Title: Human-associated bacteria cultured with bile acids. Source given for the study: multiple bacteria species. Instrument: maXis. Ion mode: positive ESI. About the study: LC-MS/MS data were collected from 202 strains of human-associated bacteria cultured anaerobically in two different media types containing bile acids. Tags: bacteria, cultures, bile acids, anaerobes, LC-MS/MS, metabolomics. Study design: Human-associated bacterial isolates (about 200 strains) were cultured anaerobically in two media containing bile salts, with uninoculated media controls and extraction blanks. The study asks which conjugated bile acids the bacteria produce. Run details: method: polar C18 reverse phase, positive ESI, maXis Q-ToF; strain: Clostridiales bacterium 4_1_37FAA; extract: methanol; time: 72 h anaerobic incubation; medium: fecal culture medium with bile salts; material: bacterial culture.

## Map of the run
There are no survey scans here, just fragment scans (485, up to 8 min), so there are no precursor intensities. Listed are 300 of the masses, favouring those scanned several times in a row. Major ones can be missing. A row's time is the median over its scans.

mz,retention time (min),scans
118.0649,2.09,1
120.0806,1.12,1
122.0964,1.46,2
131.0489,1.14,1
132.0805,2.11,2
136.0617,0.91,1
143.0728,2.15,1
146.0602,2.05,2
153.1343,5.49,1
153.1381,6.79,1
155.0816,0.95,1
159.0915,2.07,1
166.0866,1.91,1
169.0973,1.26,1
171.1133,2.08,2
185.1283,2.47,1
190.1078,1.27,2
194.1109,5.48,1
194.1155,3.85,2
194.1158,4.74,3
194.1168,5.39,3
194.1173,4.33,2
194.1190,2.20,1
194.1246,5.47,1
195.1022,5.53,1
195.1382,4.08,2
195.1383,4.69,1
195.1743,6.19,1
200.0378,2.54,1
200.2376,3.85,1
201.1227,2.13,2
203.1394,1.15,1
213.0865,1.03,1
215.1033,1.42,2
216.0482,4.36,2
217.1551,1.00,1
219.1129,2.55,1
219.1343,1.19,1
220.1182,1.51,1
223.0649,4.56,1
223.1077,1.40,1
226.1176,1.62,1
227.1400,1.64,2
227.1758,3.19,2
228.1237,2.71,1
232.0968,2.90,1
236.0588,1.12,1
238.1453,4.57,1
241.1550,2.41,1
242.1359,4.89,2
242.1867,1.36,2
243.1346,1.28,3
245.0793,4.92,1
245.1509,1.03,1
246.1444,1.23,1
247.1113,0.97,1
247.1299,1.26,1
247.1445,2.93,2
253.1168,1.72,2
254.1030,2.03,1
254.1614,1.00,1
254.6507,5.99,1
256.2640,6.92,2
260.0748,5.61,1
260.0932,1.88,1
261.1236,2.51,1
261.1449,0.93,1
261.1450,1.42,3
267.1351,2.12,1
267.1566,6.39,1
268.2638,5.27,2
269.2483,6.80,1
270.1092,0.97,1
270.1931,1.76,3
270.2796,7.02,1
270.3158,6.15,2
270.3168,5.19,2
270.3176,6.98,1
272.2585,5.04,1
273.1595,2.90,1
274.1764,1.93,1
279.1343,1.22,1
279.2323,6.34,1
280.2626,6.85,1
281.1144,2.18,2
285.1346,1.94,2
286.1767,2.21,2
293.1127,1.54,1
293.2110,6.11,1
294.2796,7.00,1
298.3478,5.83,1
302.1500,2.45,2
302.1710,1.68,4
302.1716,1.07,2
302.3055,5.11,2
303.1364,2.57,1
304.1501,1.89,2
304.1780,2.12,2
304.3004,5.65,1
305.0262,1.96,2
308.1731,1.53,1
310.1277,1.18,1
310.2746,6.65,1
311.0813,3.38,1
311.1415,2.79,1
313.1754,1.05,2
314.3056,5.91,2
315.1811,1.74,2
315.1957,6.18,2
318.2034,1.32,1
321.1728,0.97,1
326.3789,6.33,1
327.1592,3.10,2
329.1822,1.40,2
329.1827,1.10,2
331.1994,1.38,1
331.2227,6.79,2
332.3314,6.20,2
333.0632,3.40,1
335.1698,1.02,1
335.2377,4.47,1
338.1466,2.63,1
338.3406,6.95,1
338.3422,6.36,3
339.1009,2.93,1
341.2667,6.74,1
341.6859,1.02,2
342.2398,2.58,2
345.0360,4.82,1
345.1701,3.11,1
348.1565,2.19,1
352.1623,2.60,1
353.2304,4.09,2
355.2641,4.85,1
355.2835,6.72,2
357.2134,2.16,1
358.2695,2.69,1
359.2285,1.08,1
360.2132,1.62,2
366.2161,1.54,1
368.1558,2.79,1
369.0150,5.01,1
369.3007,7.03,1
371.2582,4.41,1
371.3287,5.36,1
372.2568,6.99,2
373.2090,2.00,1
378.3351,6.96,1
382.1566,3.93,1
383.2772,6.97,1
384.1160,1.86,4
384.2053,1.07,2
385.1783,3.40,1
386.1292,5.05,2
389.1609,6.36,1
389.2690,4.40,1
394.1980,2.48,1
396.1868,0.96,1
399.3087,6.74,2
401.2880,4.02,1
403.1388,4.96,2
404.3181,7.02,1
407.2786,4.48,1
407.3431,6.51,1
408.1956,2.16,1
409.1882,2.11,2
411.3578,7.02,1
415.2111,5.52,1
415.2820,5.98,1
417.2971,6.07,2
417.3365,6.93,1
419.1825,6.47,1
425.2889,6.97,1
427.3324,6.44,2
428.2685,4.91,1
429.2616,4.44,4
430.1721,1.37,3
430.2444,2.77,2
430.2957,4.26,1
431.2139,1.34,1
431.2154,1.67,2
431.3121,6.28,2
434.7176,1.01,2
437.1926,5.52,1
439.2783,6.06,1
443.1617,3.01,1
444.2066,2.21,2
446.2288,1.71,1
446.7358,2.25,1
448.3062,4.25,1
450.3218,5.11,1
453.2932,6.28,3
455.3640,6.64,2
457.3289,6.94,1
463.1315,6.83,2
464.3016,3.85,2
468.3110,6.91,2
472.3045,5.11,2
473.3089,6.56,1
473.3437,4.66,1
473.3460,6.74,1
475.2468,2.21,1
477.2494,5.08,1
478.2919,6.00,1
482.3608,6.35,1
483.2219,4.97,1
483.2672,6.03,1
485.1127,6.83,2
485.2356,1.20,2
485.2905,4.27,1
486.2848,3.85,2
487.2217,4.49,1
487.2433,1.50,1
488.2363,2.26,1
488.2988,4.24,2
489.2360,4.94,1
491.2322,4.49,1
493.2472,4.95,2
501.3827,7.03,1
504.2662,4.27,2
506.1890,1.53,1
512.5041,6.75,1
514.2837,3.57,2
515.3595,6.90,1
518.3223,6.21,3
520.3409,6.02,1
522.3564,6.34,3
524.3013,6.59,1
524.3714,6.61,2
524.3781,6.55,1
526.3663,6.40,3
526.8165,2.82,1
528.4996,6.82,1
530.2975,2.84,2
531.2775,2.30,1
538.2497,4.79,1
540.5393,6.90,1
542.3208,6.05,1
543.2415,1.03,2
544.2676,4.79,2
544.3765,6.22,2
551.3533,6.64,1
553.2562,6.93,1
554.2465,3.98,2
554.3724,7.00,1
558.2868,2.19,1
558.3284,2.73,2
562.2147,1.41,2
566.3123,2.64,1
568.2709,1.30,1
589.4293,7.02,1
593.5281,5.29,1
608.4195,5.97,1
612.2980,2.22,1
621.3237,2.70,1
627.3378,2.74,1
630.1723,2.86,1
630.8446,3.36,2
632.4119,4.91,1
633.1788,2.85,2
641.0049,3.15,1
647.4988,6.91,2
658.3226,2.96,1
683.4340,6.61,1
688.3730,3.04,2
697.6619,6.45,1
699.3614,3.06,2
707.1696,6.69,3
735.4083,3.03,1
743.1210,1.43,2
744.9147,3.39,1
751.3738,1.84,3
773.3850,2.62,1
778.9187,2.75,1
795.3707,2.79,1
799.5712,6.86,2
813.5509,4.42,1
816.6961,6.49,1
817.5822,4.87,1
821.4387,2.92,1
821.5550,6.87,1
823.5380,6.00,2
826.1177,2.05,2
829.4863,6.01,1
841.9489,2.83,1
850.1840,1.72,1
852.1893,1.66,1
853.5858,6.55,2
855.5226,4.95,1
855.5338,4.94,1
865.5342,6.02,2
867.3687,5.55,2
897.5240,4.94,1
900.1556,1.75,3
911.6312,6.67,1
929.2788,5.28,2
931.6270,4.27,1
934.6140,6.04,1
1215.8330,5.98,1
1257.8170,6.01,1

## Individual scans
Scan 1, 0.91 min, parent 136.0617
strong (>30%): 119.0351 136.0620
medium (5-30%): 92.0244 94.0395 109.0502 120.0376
Putatively Adenine (C5H5N5, [M+H]+): Nc1ncnc2[nH]cnc12.
Peak formulas, by exact mass: 136.0620 = C5H6N5+ precursor; 119.0351 = C5H3N4+ (NH3 lost); 109.0502 = C4H5N4+ (HCN lost); 94.0395 = C4H4N3+ (CH2N2 lost); 92.0244 = C4H2N3+ (CH4N2 lost)

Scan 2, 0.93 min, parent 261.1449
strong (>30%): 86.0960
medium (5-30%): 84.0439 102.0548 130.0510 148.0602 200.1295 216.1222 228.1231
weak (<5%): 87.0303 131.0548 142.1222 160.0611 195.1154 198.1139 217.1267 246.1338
[M+H]+ of C11H20N2O5; probably Leu-Glu, CC(C)CC(N)C(=O)NC(CCC(=O)O)C(=O)O or a near isomer. Likely class: Carboxylic acids and derivatives.
Peak formulas, by exact mass: 216.1222 = C10H18NO4+ (CH3NO lost); 148.0602 = C5H10NO4+; 102.0548 = C4H8NO2+; 86.0960 = C5H12N+; 84.0439 = C4H6NO+

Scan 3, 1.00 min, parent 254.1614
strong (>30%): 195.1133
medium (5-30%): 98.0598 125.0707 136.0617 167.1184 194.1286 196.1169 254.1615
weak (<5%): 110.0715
[M+H]+ of C11H19N5O2; a weak lead is Verpacamide A, NC(N)=NCCCC1NC(=O)C2CCCN2C1=O or something close to it. Likely class: Carboxylic acids and derivatives.
Peak formulas, by exact mass: 254.1615 = C11H20N5O2+ precursor; 195.1133 = C10H15N2O2+ (CH5N3 lost); 194.1286 = C10H16N3O+ (CH4N2O lost); 167.1184 = C9H15N2O+ (C2H5N3O lost); 136.0617 = C5H6N5+; 125.0707 = C6H9N2O+; 98.0598 = C5H8NO+

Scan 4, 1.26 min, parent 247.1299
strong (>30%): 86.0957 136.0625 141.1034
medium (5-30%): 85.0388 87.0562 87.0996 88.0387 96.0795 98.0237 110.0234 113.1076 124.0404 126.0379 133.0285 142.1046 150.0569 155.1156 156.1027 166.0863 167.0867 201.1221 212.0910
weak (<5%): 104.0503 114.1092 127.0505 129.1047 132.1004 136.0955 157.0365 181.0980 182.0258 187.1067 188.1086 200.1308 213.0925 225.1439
[M+H]+ of C10H18N2O5; probably aspartylleucine, CC(C)CC(NC(=O)C(N)CC(=O)O)C(=O)O or a near isomer. Likely class: Carboxylic acids and derivatives.
Peak formulas, by exact mass: 212.0910 = C10H14NO4+ (H2O + NH3 lost); 201.1221 = C9H17N2O3+ (CH2O2 lost); 187.1067 = C8H15N2O3+ (C2H4O2 lost); 181.0980 = C9H13N2O2+; 166.0863 = C9H12NO2+; 136.0625 = C7H8N2O+•; 133.0285 = C8H5O2+; 127.0505 = C5H7N2O2+; 113.1076 = C6H13N2+; 110.0234 = C5H4NO2+; 104.0503 = C7H6N+; 98.0237 = C4H4NO2+; 88.0387 = C3H6NO2+; 86.0957 = C5H12N+; 85.0388 = C3H5N2O+
Possible structures for C10H18N2O5 [M+H]+ (probability): aspartylleucine, CC(C)CC(NC(=O)C(N)CC(=O)O)C(=O)O 41%; something else 59%

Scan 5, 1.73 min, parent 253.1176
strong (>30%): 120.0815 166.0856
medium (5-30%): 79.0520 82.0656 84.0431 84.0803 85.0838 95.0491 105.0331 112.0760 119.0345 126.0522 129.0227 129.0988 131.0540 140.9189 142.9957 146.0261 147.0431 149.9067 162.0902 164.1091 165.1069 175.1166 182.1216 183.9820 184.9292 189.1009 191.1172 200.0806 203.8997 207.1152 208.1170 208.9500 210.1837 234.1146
[M+H]+ of C12H16N2O4; a weak lead is Ser-phe, NC(CO)C(=O)NC(Cc1ccccc1)C(=O)O or something close to it. Likely class: Carboxylic acids and derivatives.
Peak formulas, by exact mass: 191.1172 = C11H15N2O+ (CH2O3 lost); 189.1009 = C11H13N2O+ (CH2O2 + H2O lost); 166.0856 = C9H12NO2+ (C3H5NO2 lost); 162.0902 = C10H12NO+ (C2H5NO3 lost); 147.0431 = C9H7O2+; 120.0815 = C8H10N+; 119.0345 = C4H7O4+; 112.0760 = C6H10NO+; 105.0331 = C7H5O+; 95.0491 = C6H7O+; 84.0803 = C5H10N+; 82.0656 = C5H8N+
Possible structures for C12H16N2O4 [M+H]+ (probability): Ser-phe, NC(CO)C(=O)NC(Cc1ccccc1)C(=O)O 10%; H-Phe-Ser-OH, NC(Cc1ccccc1)C(=O)NC(CO)C(=O)O 4%; something else 86%

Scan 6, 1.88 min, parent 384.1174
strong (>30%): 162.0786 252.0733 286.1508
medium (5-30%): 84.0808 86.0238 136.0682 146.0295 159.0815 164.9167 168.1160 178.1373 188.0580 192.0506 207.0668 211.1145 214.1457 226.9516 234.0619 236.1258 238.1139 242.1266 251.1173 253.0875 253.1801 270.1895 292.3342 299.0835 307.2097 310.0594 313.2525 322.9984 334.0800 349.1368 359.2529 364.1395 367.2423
[M+H]+ of C14H17N5O8; probably S-N6-succinyladenosine, O=C(O)CC(Nc1ncnc2c1ncn2C1OC(CO)C(O)C1O)C(=O)O or a near isomer. This scan alone may not settle the call.
Peak formulas, by exact mass: 252.0733 = C9H10N5O4+; 207.0668 = C12H7N4+; 162.0786 = C9H10N2O+•; 86.0238 = C3H4NO2+; 84.0808 = C5H10N+
Possible structures for C14H17N5O8 [M+H]+ (probability): S-N6-succinyladenosine, O=C(O)CC(Nc1ncnc2c1ncn2C1OC(CO)C(O)C1O)C(=O)O 48%; something else 52%

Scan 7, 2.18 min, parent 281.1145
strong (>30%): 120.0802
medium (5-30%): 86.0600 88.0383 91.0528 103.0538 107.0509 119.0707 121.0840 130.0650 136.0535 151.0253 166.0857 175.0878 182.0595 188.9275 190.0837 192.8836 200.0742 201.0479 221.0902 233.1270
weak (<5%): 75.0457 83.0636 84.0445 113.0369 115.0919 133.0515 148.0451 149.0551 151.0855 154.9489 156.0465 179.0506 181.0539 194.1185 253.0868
Asp-Phe, NC(CC(=O)O)C(=O)NC(Cc1ccccc1)C(=O)O or a close isomer (C13H16N2O5, [M+H]+). Likely class: Carboxylic acids and derivatives.
Peak formulas, by exact mass: 182.0595 = C12H8NO+; 166.0857 = C9H12NO2+; 130.0650 = C9H8N+; 120.0802 = C8H10N+; 119.0707 = C5H11O3+; 103.0538 = C8H7+; 88.0383 = C3H6NO2+; 86.0600 = C4H8NO+; 84.0445 = C4H6NO+

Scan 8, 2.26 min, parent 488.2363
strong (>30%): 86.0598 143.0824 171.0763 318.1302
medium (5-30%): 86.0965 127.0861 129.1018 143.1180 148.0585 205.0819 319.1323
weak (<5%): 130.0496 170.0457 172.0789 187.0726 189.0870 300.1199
[M+H]+ of C20H33N5O9; a weak lead is CC(C)CC(NC(=O)CN)C(=O)N1CC(O)CC1C(=O)NCC(=O)NC(CCC(=O)O)C(=O)O or something close to it.
Peak formulas, by exact mass: 318.1302 = C12H20N3O7+; 205.0819 = C7H13N2O5+; 171.0763 = C7H11N2O3+; 143.1180 = C7H15N2O+; 130.0496 = C5H8NO3+; 129.1018 = C6H13N2O+; 127.0861 = C6H11N2O+; 86.0965 = C5H12N+; 86.0598 = C4H8NO+
Possible structures for C20H33N5O9 [M+H]+ (probability): CC(C)CC(NC(=O)CN)C(=O)N1CC(O)CC1C(=O)NCC(=O)NC(CCC(=O)O)C(=O)O 41%; CCC(C)C(NC(=O)CN)C(=O)N1CC(O)CC1C(=O)NCC(=O)NC(CCC(=O)O)C(=O)O (in silico) 4%; something else 55%

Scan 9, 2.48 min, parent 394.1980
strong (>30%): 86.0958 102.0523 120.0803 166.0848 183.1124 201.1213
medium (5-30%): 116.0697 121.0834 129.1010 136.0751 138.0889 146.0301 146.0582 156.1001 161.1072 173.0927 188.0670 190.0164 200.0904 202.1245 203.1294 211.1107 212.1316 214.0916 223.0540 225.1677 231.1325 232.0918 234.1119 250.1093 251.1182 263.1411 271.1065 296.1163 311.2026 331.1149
[M+H]+ of C19H27N3O6; a weak lead is Glu-Val-Phe, CC(C)C(NC(=O)C(N)CCC(=O)O)C(=O)NC(Cc1ccccc1)C(=O)O or something close to it.
Peak formulas, by exact mass: 263.1411 = C17H17N3+•; 251.1182 = C16H15N2O+; 250.1093 = C16H14N2O+•; 234.1119 = C13H16NO3+; 232.0918 = C8H14N3O5+; 231.1325 = C10H19N2O4+; 211.1107 = C15H15O+; 203.1294 = C13H17NO+•; 200.0904 = C9H14NO4+; 188.0670 = C6H10N3O4+; 183.1124 = C9H15N2O2+; 173.0927 = C7H13N2O3+; 161.1072 = C10H13N2+; 136.0751 = C8H10NO+; 120.0803 = C8H10N+; 116.0697 = C5H10NO2+; 86.0958 = C5H12N+
Possible structures for C19H27N3O6 [M+H]+ (probability): Glu-Val-Phe, CC(C)C(NC(=O)C(N)CCC(=O)O)C(=O)NC(Cc1ccccc1)C(=O)O 23%; Leu-Asp-Phe, CC(C)CC(N)C(=O)NC(CC(=O)O)C(=O)NC(Cc1ccccc1)C(=O)O 8%; Asp-Leu-Phe, CC(C)CC(NC(=O)C(N)CC(=O)O)C(=O)NC(Cc1ccccc1)C(=O)O 8%; Asp-Ile-Phe, CCC(C)C(NC(=O)C(N)CC(=O)O)C(=O)NC(Cc1ccccc1)C(=O)O 6%; Ile-Asp-Phe, CCC(C)C(N)C(=O)NC(CC(=O)O)C(=O)NC(Cc1ccccc1)C(=O)O 4%; something else 51%

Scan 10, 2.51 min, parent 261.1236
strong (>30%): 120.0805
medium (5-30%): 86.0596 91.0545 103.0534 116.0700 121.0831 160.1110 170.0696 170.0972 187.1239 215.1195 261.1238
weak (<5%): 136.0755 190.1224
[M+H]+ of C14H16N2O3; best candidate, uncertain: cyclo(Phe-4-Hyp), O=C1C(Cc2ccccc2)N=C(O)C2CC(O)CN12. Likely class: Carboxylic acids and derivatives.
Peak formulas, by exact mass: 261.1238 = C14H17N2O3+ precursor; 190.1224 = C12H16NO+ (C2HNO2 lost); 170.0972 = C12H12N+ (C2H5NO3 lost); 160.1110 = C11H14N+; 136.0755 = C8H10NO+; 120.0805 = C8H10N+; 116.0700 = C5H10NO2+; 103.0534 = C8H7+; 91.0545 = C7H7+; 86.0596 = C4H8NO+
Possible structures for C14H16N2O3 [M+H]+ (probability): cyclo(Phe-4-Hyp), O=C1C(Cc2ccccc2)N=C(O)C2CC(O)CN12 68%; cyclo(-L-Phe-D-6-Hyp), O=C1C(Cc2ccccc2)N=C(O)C2(O)CCCN12 10%; something else 22%

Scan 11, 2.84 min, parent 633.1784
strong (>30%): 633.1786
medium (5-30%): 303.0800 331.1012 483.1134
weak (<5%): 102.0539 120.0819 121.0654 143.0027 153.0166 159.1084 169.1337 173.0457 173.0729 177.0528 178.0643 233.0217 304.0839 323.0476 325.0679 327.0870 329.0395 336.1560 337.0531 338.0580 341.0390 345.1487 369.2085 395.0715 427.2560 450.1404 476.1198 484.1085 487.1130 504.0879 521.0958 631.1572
[M+Na]+ of C28H34O15; probably Hesperidin, COc1ccc(C2CC(=O)c3c(O)cc(OC4OC(COC5OC(C)C(O)C(O)C5O)C(O)C(O)C4O)cc3O2)cc1O or a near isomer. Likely class: Flavonoids.
Peak formulas, by exact mass: 633.1786 = C28H34NaO15+ precursor; 483.1134 = C21H23O13+; 395.0715 = C19H16NaO8+; 345.1487 = C23H21O3+; 327.0870 = C18H15O6+; 325.0679 = C16H14NaO6+; 177.0528 = C8H10NaO3+; 121.0654 = C8H9O+
Possible structures for C28H34O15 [M+Na]+ (probability): Hesperidin, COc1ccc(C2CC(=O)c3c(O)cc(OC4OC(COC5OC(C)C(O)C(O)C5O)C(O)C(O)C4O)cc3O2)cc1O 26%; COc1ccc(C2CC(=O)c3c(O)ccc(OC4OC(COC5OC(C)C(O)C(O)C5O)C(O)C(O)C4O)c3O2)cc1O 8%; Neohesperidin, COc1ccc(C2CC(=O)c3c(O)cc(OC4OC(CO)C(O)C(O)C4OC4OC(C)C(O)C(O)C4O)cc3O2)cc1O 7%; COc1ccc(C2CC(=O)c3c(O)cc(OC4OCC(O)(COC5OC(C)C(O)C(O)C5O)C(O)C4O)cc3O2)cc1O 7%; COc1ccc(C2CC(=O)c3c(O)cc(OC4OC(CO)C(OC5OC(C)C(O)C(O)C5O)C(O)C4O)cc3O2)cc1O 6%; something else 46%

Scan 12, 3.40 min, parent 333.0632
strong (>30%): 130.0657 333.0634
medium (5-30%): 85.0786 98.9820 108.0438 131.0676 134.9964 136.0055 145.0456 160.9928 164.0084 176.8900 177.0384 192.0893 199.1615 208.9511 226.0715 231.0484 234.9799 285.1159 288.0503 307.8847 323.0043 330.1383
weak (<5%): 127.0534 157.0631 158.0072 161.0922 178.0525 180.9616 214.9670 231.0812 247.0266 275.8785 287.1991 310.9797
[M+Na]+ of C12H14N4O4S; probably Sulfadimethoxine, COc1cc(NS(=O)(=O)c2ccc(N)cc2)nc(OC)n1 or a near isomer. This ion alone may not settle the call.
Peak formulas, by exact mass: 333.0634 = C12H14N4NaO4S+ precursor; 231.0484 = C8H8N4NaO3+; 226.0715 = C11H11N2NaO2+•; 208.9511 = C4N3NaO4S+•; 192.0893 = C10H12N2O2+•; 178.0525 = C6H12NO3S+; 177.0384 = C5H6N4NaO2+; 136.0055 = C3H6NO3S+; 130.0657 = C9H8N+; 127.0534 = C10H7+; 108.0438 = C6H6NO+

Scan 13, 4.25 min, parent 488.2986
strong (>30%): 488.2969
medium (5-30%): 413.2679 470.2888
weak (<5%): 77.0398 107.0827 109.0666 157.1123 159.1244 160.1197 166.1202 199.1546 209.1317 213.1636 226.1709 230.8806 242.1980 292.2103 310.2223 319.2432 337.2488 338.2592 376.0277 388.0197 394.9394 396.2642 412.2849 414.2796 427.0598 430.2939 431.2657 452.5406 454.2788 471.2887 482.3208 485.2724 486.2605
[M+Na]+ of C26H43NO6; a weak lead is glycocholic acid, CC(CCC(=O)NCC(=O)O)C1CCC2C3C(O)CC4CC(O)CCC4(C)C3CC(O)C12C or something close to it. Likely class: Steroids and steroid derivatives.
Peak formulas, by exact mass: 488.2969 = C26H43NNaO6+ precursor; 470.2888 = C26H41NNaO5+ (H2O lost); 412.2849 = C26H38NO3+; 337.2488 = C22H34NaO+; 319.2432 = C24H31+; 310.2223 = C14H32NO6+; 292.2103 = C14H30NO5+; 213.1636 = C16H21+; 209.1317 = C16H17+; 166.1202 = C8H17NNaO+

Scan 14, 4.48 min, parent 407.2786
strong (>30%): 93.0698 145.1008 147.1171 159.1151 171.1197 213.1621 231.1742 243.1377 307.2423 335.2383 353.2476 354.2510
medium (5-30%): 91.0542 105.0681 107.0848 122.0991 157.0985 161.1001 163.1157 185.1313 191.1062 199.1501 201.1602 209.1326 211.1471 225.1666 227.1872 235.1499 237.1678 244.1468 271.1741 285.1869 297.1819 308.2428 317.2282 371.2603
[M+H]+ of C24H38O5, probably 3-alpha-7-beta-12-keto, CC(CCC(=O)O)C1CCC2C3C(O)CC4CC(O)CCC4(C)C3CC(=O)C12C.

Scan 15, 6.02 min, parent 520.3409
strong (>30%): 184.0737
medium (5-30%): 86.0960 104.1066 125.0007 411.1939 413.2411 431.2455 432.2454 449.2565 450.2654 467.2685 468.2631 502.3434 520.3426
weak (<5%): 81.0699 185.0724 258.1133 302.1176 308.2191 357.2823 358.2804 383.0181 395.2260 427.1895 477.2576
lysophosphatidylcholine; LPC 18:2; C26H50NO7P; [M+H]+.
Peak formulas, by exact mass: 520.3426 = C26H51NO7P+ precursor; 258.1133 = C15H16NO3+; 184.0737 = C5H15NO4P+; 104.1066 = C5H14NO+; 86.0960 = C5H12N+; 81.0699 = C6H9+

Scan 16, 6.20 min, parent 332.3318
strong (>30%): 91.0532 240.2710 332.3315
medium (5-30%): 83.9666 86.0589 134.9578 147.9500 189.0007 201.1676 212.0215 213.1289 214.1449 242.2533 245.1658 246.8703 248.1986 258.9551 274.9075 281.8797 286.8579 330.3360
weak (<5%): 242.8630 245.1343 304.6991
[M]+ of C23H42N; probably Benzyl-dimethyl-tetradecylammonium, CCCCCCCCCCCCCC[N+](C)(C)Cc1ccccc1 or a near isomer. Likely class: Benzene and substituted derivatives.
Peak formulas, by exact mass: 332.3315 = C23H42N+ precursor; 91.0532 = C7H7+
Possible structures (probability): Benzyl-dimethyl-tetradecylammonium, CCCCCCCCCCCCCC[N+](C)(C)Cc1ccccc1 as [M]+ 33%; Piptamine(antibiotic), CCCCCCCCCCCCCCCN(C)Cc1ccccc1 as [M+H]+ 4%; N-benzylhexadecan-1-amine, CCCCCCCCCCCCCCCCNCc1ccccc1 as [M+H]+ 4%; something else 59%

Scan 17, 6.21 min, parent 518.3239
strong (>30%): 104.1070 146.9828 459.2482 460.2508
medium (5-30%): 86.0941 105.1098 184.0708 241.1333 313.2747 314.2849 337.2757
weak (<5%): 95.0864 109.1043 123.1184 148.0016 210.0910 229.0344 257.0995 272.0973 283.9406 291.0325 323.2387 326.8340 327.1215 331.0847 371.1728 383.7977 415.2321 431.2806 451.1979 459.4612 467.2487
Lipid LPC 16:0 (C24H50NO7P, [M+Na]+); chains and positions are not fixed.
Peak formulas, by exact mass: 459.2482 = C21H41NaO7P+ (C3H9N lost); 314.2849 = C22H36N+; 313.2747 = C19H37O3+; 104.1070 = C5H14NO+

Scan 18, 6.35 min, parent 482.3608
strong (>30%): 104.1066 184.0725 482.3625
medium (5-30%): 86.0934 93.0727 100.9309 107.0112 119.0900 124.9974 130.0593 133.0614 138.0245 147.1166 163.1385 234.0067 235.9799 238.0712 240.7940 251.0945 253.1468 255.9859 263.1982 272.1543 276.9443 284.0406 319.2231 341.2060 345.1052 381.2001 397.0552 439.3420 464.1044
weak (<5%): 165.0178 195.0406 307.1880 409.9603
Likely the lipid LPC O-16:0 (C24H52NO6P, [M+H]+). This scan alone may not settle the call.
Peak formulas, by exact mass: 482.3625 = C24H53NO6P+ precursor; 195.0406 = C6H12O5P+; 184.0725 = C5H15NO4P+; 147.1166 = C11H15+; 104.1066 = C5H14NO+

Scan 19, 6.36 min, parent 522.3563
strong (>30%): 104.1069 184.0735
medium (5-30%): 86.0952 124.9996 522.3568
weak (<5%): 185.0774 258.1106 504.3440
[M+H]+ of LPC 18:1, C26H52NO7P (rule-based lipid annotation).
Peak formulas, by exact mass: 522.3568 = C26H53NO7P+ precursor; 184.0735 = C5H15NO4P+; 124.9996 = C2H6O4P+; 104.1069 = C5H14NO+

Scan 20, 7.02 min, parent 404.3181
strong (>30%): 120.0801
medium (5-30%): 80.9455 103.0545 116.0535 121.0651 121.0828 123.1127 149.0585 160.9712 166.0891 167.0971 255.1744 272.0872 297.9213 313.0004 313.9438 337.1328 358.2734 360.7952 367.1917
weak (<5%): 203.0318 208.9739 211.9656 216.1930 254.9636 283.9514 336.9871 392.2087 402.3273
[M+H]+ of C25H41NO3; a weak lead is Phe-C16:0, CCCCCCCCCCCCCCCC(=O)NC(Cc1ccccc1)C(=O)O or something close to it. Likely class: Carboxylic acids and derivatives.
Peak formulas, by exact mass: 358.2734 = C23H36NO2+ (C2H6O lost); 121.0651 = C8H9O+; 120.0801 = C8H10N+; 103.0545 = C8H7+
Possible structures for C25H41NO3 [M+H]+ (probability): Phe-C16:0, CCCCCCCCCCCCCCCC(=O)NC(Cc1ccccc1)C(=O)O 45%; PABA-C18:0, CCCCCCCCCCCCCCCCCC(=O)Nc1ccc(C(=O)O)cc1 4%; something else 51%

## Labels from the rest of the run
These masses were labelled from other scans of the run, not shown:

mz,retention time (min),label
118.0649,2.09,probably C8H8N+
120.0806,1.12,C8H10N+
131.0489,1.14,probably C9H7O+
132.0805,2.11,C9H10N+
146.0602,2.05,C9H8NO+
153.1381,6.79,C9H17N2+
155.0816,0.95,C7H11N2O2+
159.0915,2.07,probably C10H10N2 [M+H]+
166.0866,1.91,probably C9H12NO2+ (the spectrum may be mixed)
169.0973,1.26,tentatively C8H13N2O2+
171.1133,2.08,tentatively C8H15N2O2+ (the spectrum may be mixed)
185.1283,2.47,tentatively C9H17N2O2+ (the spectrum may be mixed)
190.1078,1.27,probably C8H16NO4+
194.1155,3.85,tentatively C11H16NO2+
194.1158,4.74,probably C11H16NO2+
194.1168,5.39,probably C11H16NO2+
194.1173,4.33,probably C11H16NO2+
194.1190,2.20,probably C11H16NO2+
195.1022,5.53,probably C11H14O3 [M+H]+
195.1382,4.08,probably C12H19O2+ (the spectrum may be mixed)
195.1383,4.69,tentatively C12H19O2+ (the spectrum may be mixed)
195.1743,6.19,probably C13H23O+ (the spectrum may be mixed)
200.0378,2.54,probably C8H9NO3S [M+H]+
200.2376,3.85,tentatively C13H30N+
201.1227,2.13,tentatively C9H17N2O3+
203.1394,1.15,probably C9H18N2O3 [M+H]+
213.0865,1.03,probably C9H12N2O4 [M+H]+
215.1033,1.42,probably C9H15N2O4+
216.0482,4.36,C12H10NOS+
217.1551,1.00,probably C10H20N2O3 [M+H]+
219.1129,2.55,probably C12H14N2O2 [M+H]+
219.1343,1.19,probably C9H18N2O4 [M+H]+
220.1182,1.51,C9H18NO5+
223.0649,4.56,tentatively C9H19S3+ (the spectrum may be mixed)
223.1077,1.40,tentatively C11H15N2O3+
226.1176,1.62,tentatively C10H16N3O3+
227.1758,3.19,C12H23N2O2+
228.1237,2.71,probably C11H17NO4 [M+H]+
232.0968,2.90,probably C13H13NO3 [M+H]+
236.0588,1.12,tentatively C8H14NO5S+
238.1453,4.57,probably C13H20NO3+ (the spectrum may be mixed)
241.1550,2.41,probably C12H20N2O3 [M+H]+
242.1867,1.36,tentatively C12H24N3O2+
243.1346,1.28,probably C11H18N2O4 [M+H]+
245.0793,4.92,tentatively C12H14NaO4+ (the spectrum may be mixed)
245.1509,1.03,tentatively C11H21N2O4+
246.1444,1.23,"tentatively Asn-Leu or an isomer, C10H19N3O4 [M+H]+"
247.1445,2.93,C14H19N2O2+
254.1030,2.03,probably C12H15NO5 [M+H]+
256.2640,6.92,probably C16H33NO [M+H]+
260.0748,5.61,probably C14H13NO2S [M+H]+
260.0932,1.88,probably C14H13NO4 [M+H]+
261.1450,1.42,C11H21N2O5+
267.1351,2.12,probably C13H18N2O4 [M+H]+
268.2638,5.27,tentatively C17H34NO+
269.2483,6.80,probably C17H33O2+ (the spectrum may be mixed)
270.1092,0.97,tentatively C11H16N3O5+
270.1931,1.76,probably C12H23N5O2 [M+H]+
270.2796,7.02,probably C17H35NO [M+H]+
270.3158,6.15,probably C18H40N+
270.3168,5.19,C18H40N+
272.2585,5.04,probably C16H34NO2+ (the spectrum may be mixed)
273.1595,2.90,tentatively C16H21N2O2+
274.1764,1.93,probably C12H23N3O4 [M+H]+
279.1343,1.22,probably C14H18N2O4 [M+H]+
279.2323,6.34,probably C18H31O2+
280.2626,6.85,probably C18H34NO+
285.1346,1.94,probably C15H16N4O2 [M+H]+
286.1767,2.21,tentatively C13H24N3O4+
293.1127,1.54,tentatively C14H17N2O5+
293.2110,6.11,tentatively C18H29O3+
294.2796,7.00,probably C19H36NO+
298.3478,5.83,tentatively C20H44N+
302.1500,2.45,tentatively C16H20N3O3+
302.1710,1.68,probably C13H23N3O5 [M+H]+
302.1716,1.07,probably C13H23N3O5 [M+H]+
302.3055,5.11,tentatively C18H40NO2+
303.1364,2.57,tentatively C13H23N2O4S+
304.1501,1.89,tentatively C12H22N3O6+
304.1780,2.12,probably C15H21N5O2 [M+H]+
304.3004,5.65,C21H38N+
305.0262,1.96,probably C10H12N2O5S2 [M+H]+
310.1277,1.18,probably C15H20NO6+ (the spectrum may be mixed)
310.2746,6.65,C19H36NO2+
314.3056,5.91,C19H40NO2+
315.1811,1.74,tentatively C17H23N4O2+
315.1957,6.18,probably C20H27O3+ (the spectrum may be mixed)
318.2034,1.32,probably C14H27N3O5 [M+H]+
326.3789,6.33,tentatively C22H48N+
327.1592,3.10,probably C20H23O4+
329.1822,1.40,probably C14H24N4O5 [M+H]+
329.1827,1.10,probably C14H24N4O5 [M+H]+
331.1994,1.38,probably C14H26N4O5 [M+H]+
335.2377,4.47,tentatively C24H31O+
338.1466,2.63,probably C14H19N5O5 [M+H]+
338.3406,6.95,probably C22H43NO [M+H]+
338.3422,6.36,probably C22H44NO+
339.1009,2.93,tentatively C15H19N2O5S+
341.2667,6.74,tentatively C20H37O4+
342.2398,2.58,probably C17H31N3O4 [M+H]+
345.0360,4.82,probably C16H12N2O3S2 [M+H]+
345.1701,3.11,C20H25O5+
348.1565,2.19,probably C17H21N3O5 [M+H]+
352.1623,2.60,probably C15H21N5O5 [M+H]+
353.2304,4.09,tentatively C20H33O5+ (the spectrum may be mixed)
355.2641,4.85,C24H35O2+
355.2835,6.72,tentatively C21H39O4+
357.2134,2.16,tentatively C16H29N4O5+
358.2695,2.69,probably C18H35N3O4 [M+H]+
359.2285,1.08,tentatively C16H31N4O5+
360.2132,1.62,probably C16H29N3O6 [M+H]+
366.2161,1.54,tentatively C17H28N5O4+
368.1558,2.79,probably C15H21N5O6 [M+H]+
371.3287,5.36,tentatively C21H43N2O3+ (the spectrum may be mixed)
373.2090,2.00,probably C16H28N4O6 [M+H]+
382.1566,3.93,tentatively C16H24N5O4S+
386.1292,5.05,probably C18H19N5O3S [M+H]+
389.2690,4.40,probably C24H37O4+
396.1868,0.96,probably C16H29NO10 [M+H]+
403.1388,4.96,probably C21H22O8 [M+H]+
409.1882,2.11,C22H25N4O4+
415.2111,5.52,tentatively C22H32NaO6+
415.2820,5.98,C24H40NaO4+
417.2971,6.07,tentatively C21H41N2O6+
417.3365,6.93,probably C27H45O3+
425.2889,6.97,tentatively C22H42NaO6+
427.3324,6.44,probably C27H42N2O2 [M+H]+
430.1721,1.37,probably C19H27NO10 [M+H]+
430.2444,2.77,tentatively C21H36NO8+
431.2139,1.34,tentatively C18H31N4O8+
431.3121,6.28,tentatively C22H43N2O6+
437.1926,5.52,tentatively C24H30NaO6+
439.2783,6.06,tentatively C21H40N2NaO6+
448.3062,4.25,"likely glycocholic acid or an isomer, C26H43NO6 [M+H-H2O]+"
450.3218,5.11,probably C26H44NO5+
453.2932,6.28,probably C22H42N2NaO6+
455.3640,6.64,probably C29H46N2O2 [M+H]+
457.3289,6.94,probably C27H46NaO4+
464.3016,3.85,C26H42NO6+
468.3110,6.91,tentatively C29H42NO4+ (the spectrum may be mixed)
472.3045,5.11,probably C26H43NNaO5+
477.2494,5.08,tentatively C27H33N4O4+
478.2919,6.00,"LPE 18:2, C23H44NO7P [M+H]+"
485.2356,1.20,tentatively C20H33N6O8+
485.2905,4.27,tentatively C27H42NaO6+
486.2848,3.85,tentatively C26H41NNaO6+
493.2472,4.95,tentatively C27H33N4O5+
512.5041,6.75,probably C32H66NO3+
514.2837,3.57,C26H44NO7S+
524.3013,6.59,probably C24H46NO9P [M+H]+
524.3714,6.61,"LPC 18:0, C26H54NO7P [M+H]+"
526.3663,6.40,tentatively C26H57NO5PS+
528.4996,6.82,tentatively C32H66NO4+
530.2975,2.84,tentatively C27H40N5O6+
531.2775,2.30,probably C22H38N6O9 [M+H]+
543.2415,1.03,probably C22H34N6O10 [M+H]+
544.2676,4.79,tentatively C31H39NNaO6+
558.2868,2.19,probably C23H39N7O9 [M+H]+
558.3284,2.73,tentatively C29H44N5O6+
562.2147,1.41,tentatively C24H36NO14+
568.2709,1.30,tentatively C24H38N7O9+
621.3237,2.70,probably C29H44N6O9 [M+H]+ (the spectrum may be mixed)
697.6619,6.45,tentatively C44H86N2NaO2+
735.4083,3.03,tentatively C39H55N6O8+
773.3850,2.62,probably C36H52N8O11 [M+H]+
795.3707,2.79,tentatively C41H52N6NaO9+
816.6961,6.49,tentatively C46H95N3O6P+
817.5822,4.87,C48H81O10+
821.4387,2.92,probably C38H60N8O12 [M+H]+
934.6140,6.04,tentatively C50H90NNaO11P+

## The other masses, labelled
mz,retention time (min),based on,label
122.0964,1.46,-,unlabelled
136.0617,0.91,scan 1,"putatively Adenine, C5H5N5 [M+H]+"
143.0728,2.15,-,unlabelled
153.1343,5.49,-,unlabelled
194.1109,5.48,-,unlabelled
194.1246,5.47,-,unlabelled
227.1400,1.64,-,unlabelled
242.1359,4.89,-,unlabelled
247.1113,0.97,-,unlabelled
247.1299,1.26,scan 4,"likely aspartylleucine or an isomer, C10H18N2O5 [M+H]+"
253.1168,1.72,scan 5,"tentatively Ser-phe or an isomer, C12H16N2O4 [M+H]+"
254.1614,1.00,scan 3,"tentatively Verpacamide A or an isomer, C11H19N5O2 [M+H]+"
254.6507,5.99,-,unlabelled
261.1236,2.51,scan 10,"tentatively cyclo(Phe-4-Hyp), C14H16N2O3 [M+H]+"
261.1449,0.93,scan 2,"likely Leu-Glu or an isomer, C11H20N2O5 [M+H]+"
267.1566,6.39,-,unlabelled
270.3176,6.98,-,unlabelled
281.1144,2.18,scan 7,"Asp-Phe or an isomer, C13H16N2O5 [M+H]+"
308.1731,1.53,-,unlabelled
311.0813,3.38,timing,"probably [M+H]+ of the molecule that gives 333.0632 (likely Sulfadimethoxine or an isomer), often an added standard"
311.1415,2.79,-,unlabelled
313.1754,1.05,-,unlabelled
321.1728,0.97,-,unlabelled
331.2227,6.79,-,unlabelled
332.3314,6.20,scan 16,"likely Benzyl-dimethyl-tetradecylammonium or an isomer, C23H42N [M]+, usually a lab contaminant"
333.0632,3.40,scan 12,"likely Sulfadimethoxine or an isomer, C12H14N4O4S [M+Na]+, often an added standard"
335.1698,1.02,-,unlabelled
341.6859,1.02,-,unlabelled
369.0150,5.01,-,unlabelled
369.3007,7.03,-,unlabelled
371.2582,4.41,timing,probably [M+H-2H2O]+ of the molecule that gives 407.2786 (likely 3-alpha-7-beta-12-keto)
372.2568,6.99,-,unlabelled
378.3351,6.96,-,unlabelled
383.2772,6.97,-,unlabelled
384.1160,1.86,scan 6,"likely S-N6-succinyladenosine or an isomer, C14H17N5O8 [M+H]+"
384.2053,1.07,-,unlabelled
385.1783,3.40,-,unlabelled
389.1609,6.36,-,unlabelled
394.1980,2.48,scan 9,"tentatively Glu-Val-Phe or an isomer, C19H27N3O6 [M+H]+"
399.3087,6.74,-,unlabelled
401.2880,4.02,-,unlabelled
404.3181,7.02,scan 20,"tentatively Phe-C16:0 or an isomer, C25H41NO3 [M+H]+"
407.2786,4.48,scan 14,"likely 3-alpha-7-beta-12-keto, C24H38O5 [M+H]+"
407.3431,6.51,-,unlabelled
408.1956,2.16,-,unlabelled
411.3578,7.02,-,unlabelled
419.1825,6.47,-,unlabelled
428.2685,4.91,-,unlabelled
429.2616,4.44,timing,probably [M+Na]+ of the molecule that gives 407.2786 (likely 3-alpha-7-beta-12-keto)
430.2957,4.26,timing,probably [M+H-2H2O]+ of the molecule that gives 488.2988 (tentatively glycocholic acid or an isomer)
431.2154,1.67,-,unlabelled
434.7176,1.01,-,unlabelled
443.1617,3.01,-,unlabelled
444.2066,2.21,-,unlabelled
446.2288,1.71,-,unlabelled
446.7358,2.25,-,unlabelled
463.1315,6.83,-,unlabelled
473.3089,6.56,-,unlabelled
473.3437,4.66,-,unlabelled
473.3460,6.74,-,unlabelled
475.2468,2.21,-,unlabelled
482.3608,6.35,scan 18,"likely LPC O-16:0, C24H52NO6P [M+H]+"
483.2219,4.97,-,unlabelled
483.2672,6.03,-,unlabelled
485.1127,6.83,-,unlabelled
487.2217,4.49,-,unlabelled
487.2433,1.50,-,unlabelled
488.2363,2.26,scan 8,"tentatively CC(C)CC(NC(=O)CN)C(=O)N1CC(O)CC1C(=O)NCC(=O)NC(CCC(=O)O)C(=O)O or an isomer, C20H33N5O9 [M+H]+"
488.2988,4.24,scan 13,"tentatively glycocholic acid or an isomer, C26H43NO6 [M+Na]+"
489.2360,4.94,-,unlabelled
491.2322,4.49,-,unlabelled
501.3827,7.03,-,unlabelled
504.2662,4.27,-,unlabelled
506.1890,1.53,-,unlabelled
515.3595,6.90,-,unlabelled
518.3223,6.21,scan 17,"LPC 16:0, C24H50NO7P [M+Na]+"
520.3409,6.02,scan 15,"LPC 18:2, C26H50NO7P [M+H]+"
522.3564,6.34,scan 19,"LPC 18:1, C26H52NO7P [M+H]+"
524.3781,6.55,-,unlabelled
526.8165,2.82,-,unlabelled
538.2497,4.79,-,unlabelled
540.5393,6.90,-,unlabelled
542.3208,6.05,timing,probably [M+Na]+ of the molecule that gives 520.3409 (LPC 18:2)
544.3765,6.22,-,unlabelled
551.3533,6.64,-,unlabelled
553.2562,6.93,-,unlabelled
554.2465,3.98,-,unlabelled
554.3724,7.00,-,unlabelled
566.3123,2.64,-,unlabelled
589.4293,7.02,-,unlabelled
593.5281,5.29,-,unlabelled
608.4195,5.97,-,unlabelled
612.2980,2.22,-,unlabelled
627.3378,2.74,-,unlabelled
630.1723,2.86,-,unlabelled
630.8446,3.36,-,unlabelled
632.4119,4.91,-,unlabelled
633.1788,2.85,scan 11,"likely Hesperidin or an isomer, C28H34O15 [M+Na]+"
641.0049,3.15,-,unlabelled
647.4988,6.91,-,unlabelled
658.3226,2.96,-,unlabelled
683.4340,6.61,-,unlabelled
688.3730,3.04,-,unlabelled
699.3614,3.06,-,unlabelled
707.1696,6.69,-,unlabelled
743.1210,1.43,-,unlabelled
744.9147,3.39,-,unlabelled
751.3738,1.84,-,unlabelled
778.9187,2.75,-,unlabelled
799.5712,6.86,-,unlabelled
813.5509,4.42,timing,probably [2M+H]+ of the molecule that gives 407.2786 (likely 3-alpha-7-beta-12-keto)
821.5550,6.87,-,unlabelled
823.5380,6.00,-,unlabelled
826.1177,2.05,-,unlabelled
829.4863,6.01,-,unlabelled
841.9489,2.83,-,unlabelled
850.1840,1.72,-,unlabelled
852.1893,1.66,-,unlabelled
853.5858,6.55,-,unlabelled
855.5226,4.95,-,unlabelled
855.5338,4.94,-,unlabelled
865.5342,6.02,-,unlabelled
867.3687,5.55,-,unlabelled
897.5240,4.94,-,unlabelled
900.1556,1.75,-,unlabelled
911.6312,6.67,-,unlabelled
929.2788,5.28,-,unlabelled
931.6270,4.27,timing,probably [2M+H]+ of the molecule that gives 448.3062 (likely glycocholic acid or an isomer)
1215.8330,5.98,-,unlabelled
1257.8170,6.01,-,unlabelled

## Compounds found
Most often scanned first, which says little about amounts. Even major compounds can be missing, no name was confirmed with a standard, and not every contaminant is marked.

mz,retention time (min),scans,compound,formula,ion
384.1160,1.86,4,likely S-N6-succinyladenosine or an isomer,C14H17N5O8,[M+H]+
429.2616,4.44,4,likely 3-alpha-7-beta-12-keto,C24H38O5,probably [M+Na]+
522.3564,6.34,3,LPC 18:1,C26H52NO7P,[M+H]+
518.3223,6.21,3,LPC 16:0,C24H50NO7P,[M+Na]+
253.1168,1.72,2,tentatively Ser-phe or an isomer,C12H16N2O4,[M+H]+
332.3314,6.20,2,"likely Benzyl-dimethyl-tetradecylammonium or an isomer, usually a lab contaminant",C23H42N,[M]+
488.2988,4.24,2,tentatively glycocholic acid or an isomer,C26H43NO6,[M+Na]+
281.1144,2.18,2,Asp-Phe or an isomer,C13H16N2O5,[M+H]+
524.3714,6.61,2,LPC 18:0,C26H54NO7P,[M+H]+
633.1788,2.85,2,likely Hesperidin or an isomer,C28H34O15,[M+Na]+
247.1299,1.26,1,likely aspartylleucine or an isomer,C10H18N2O5,[M+H]+
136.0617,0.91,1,putatively Adenine,C5H5N5,[M+H]+
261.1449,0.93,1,likely Leu-Glu or an isomer,C11H20N2O5,[M+H]+
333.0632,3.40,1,"likely Sulfadimethoxine or an isomer, often an added standard",C12H14N4O4S,[M+Na]+
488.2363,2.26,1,tentatively CC(C)CC(NC(=O)CN)C(=O)N1CC(O)CC1C(=O)NCC(=O)NC(CCC(=O)O)C(=O)O or an isomer,C20H33N5O9,[M+H]+
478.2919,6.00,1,LPE 18:2,C23H44NO7P,[M+H]+
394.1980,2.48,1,tentatively Glu-Val-Phe or an isomer,C19H27N3O6,[M+H]+
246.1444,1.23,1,tentatively Asn-Leu or an isomer,C10H19N3O4,[M+H]+
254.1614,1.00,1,tentatively Verpacamide A or an isomer,C11H19N5O2,[M+H]+
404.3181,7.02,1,tentatively Phe-C16:0 or an isomer,C25H41NO3,[M+H]+
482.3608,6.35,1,likely LPC O-16:0,C24H52NO6P,[M+H]+
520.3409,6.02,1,LPC 18:2,C26H50NO7P,[M+H]+
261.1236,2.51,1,tentatively cyclo(Phe-4-Hyp),C14H16N2O3,[M+H]+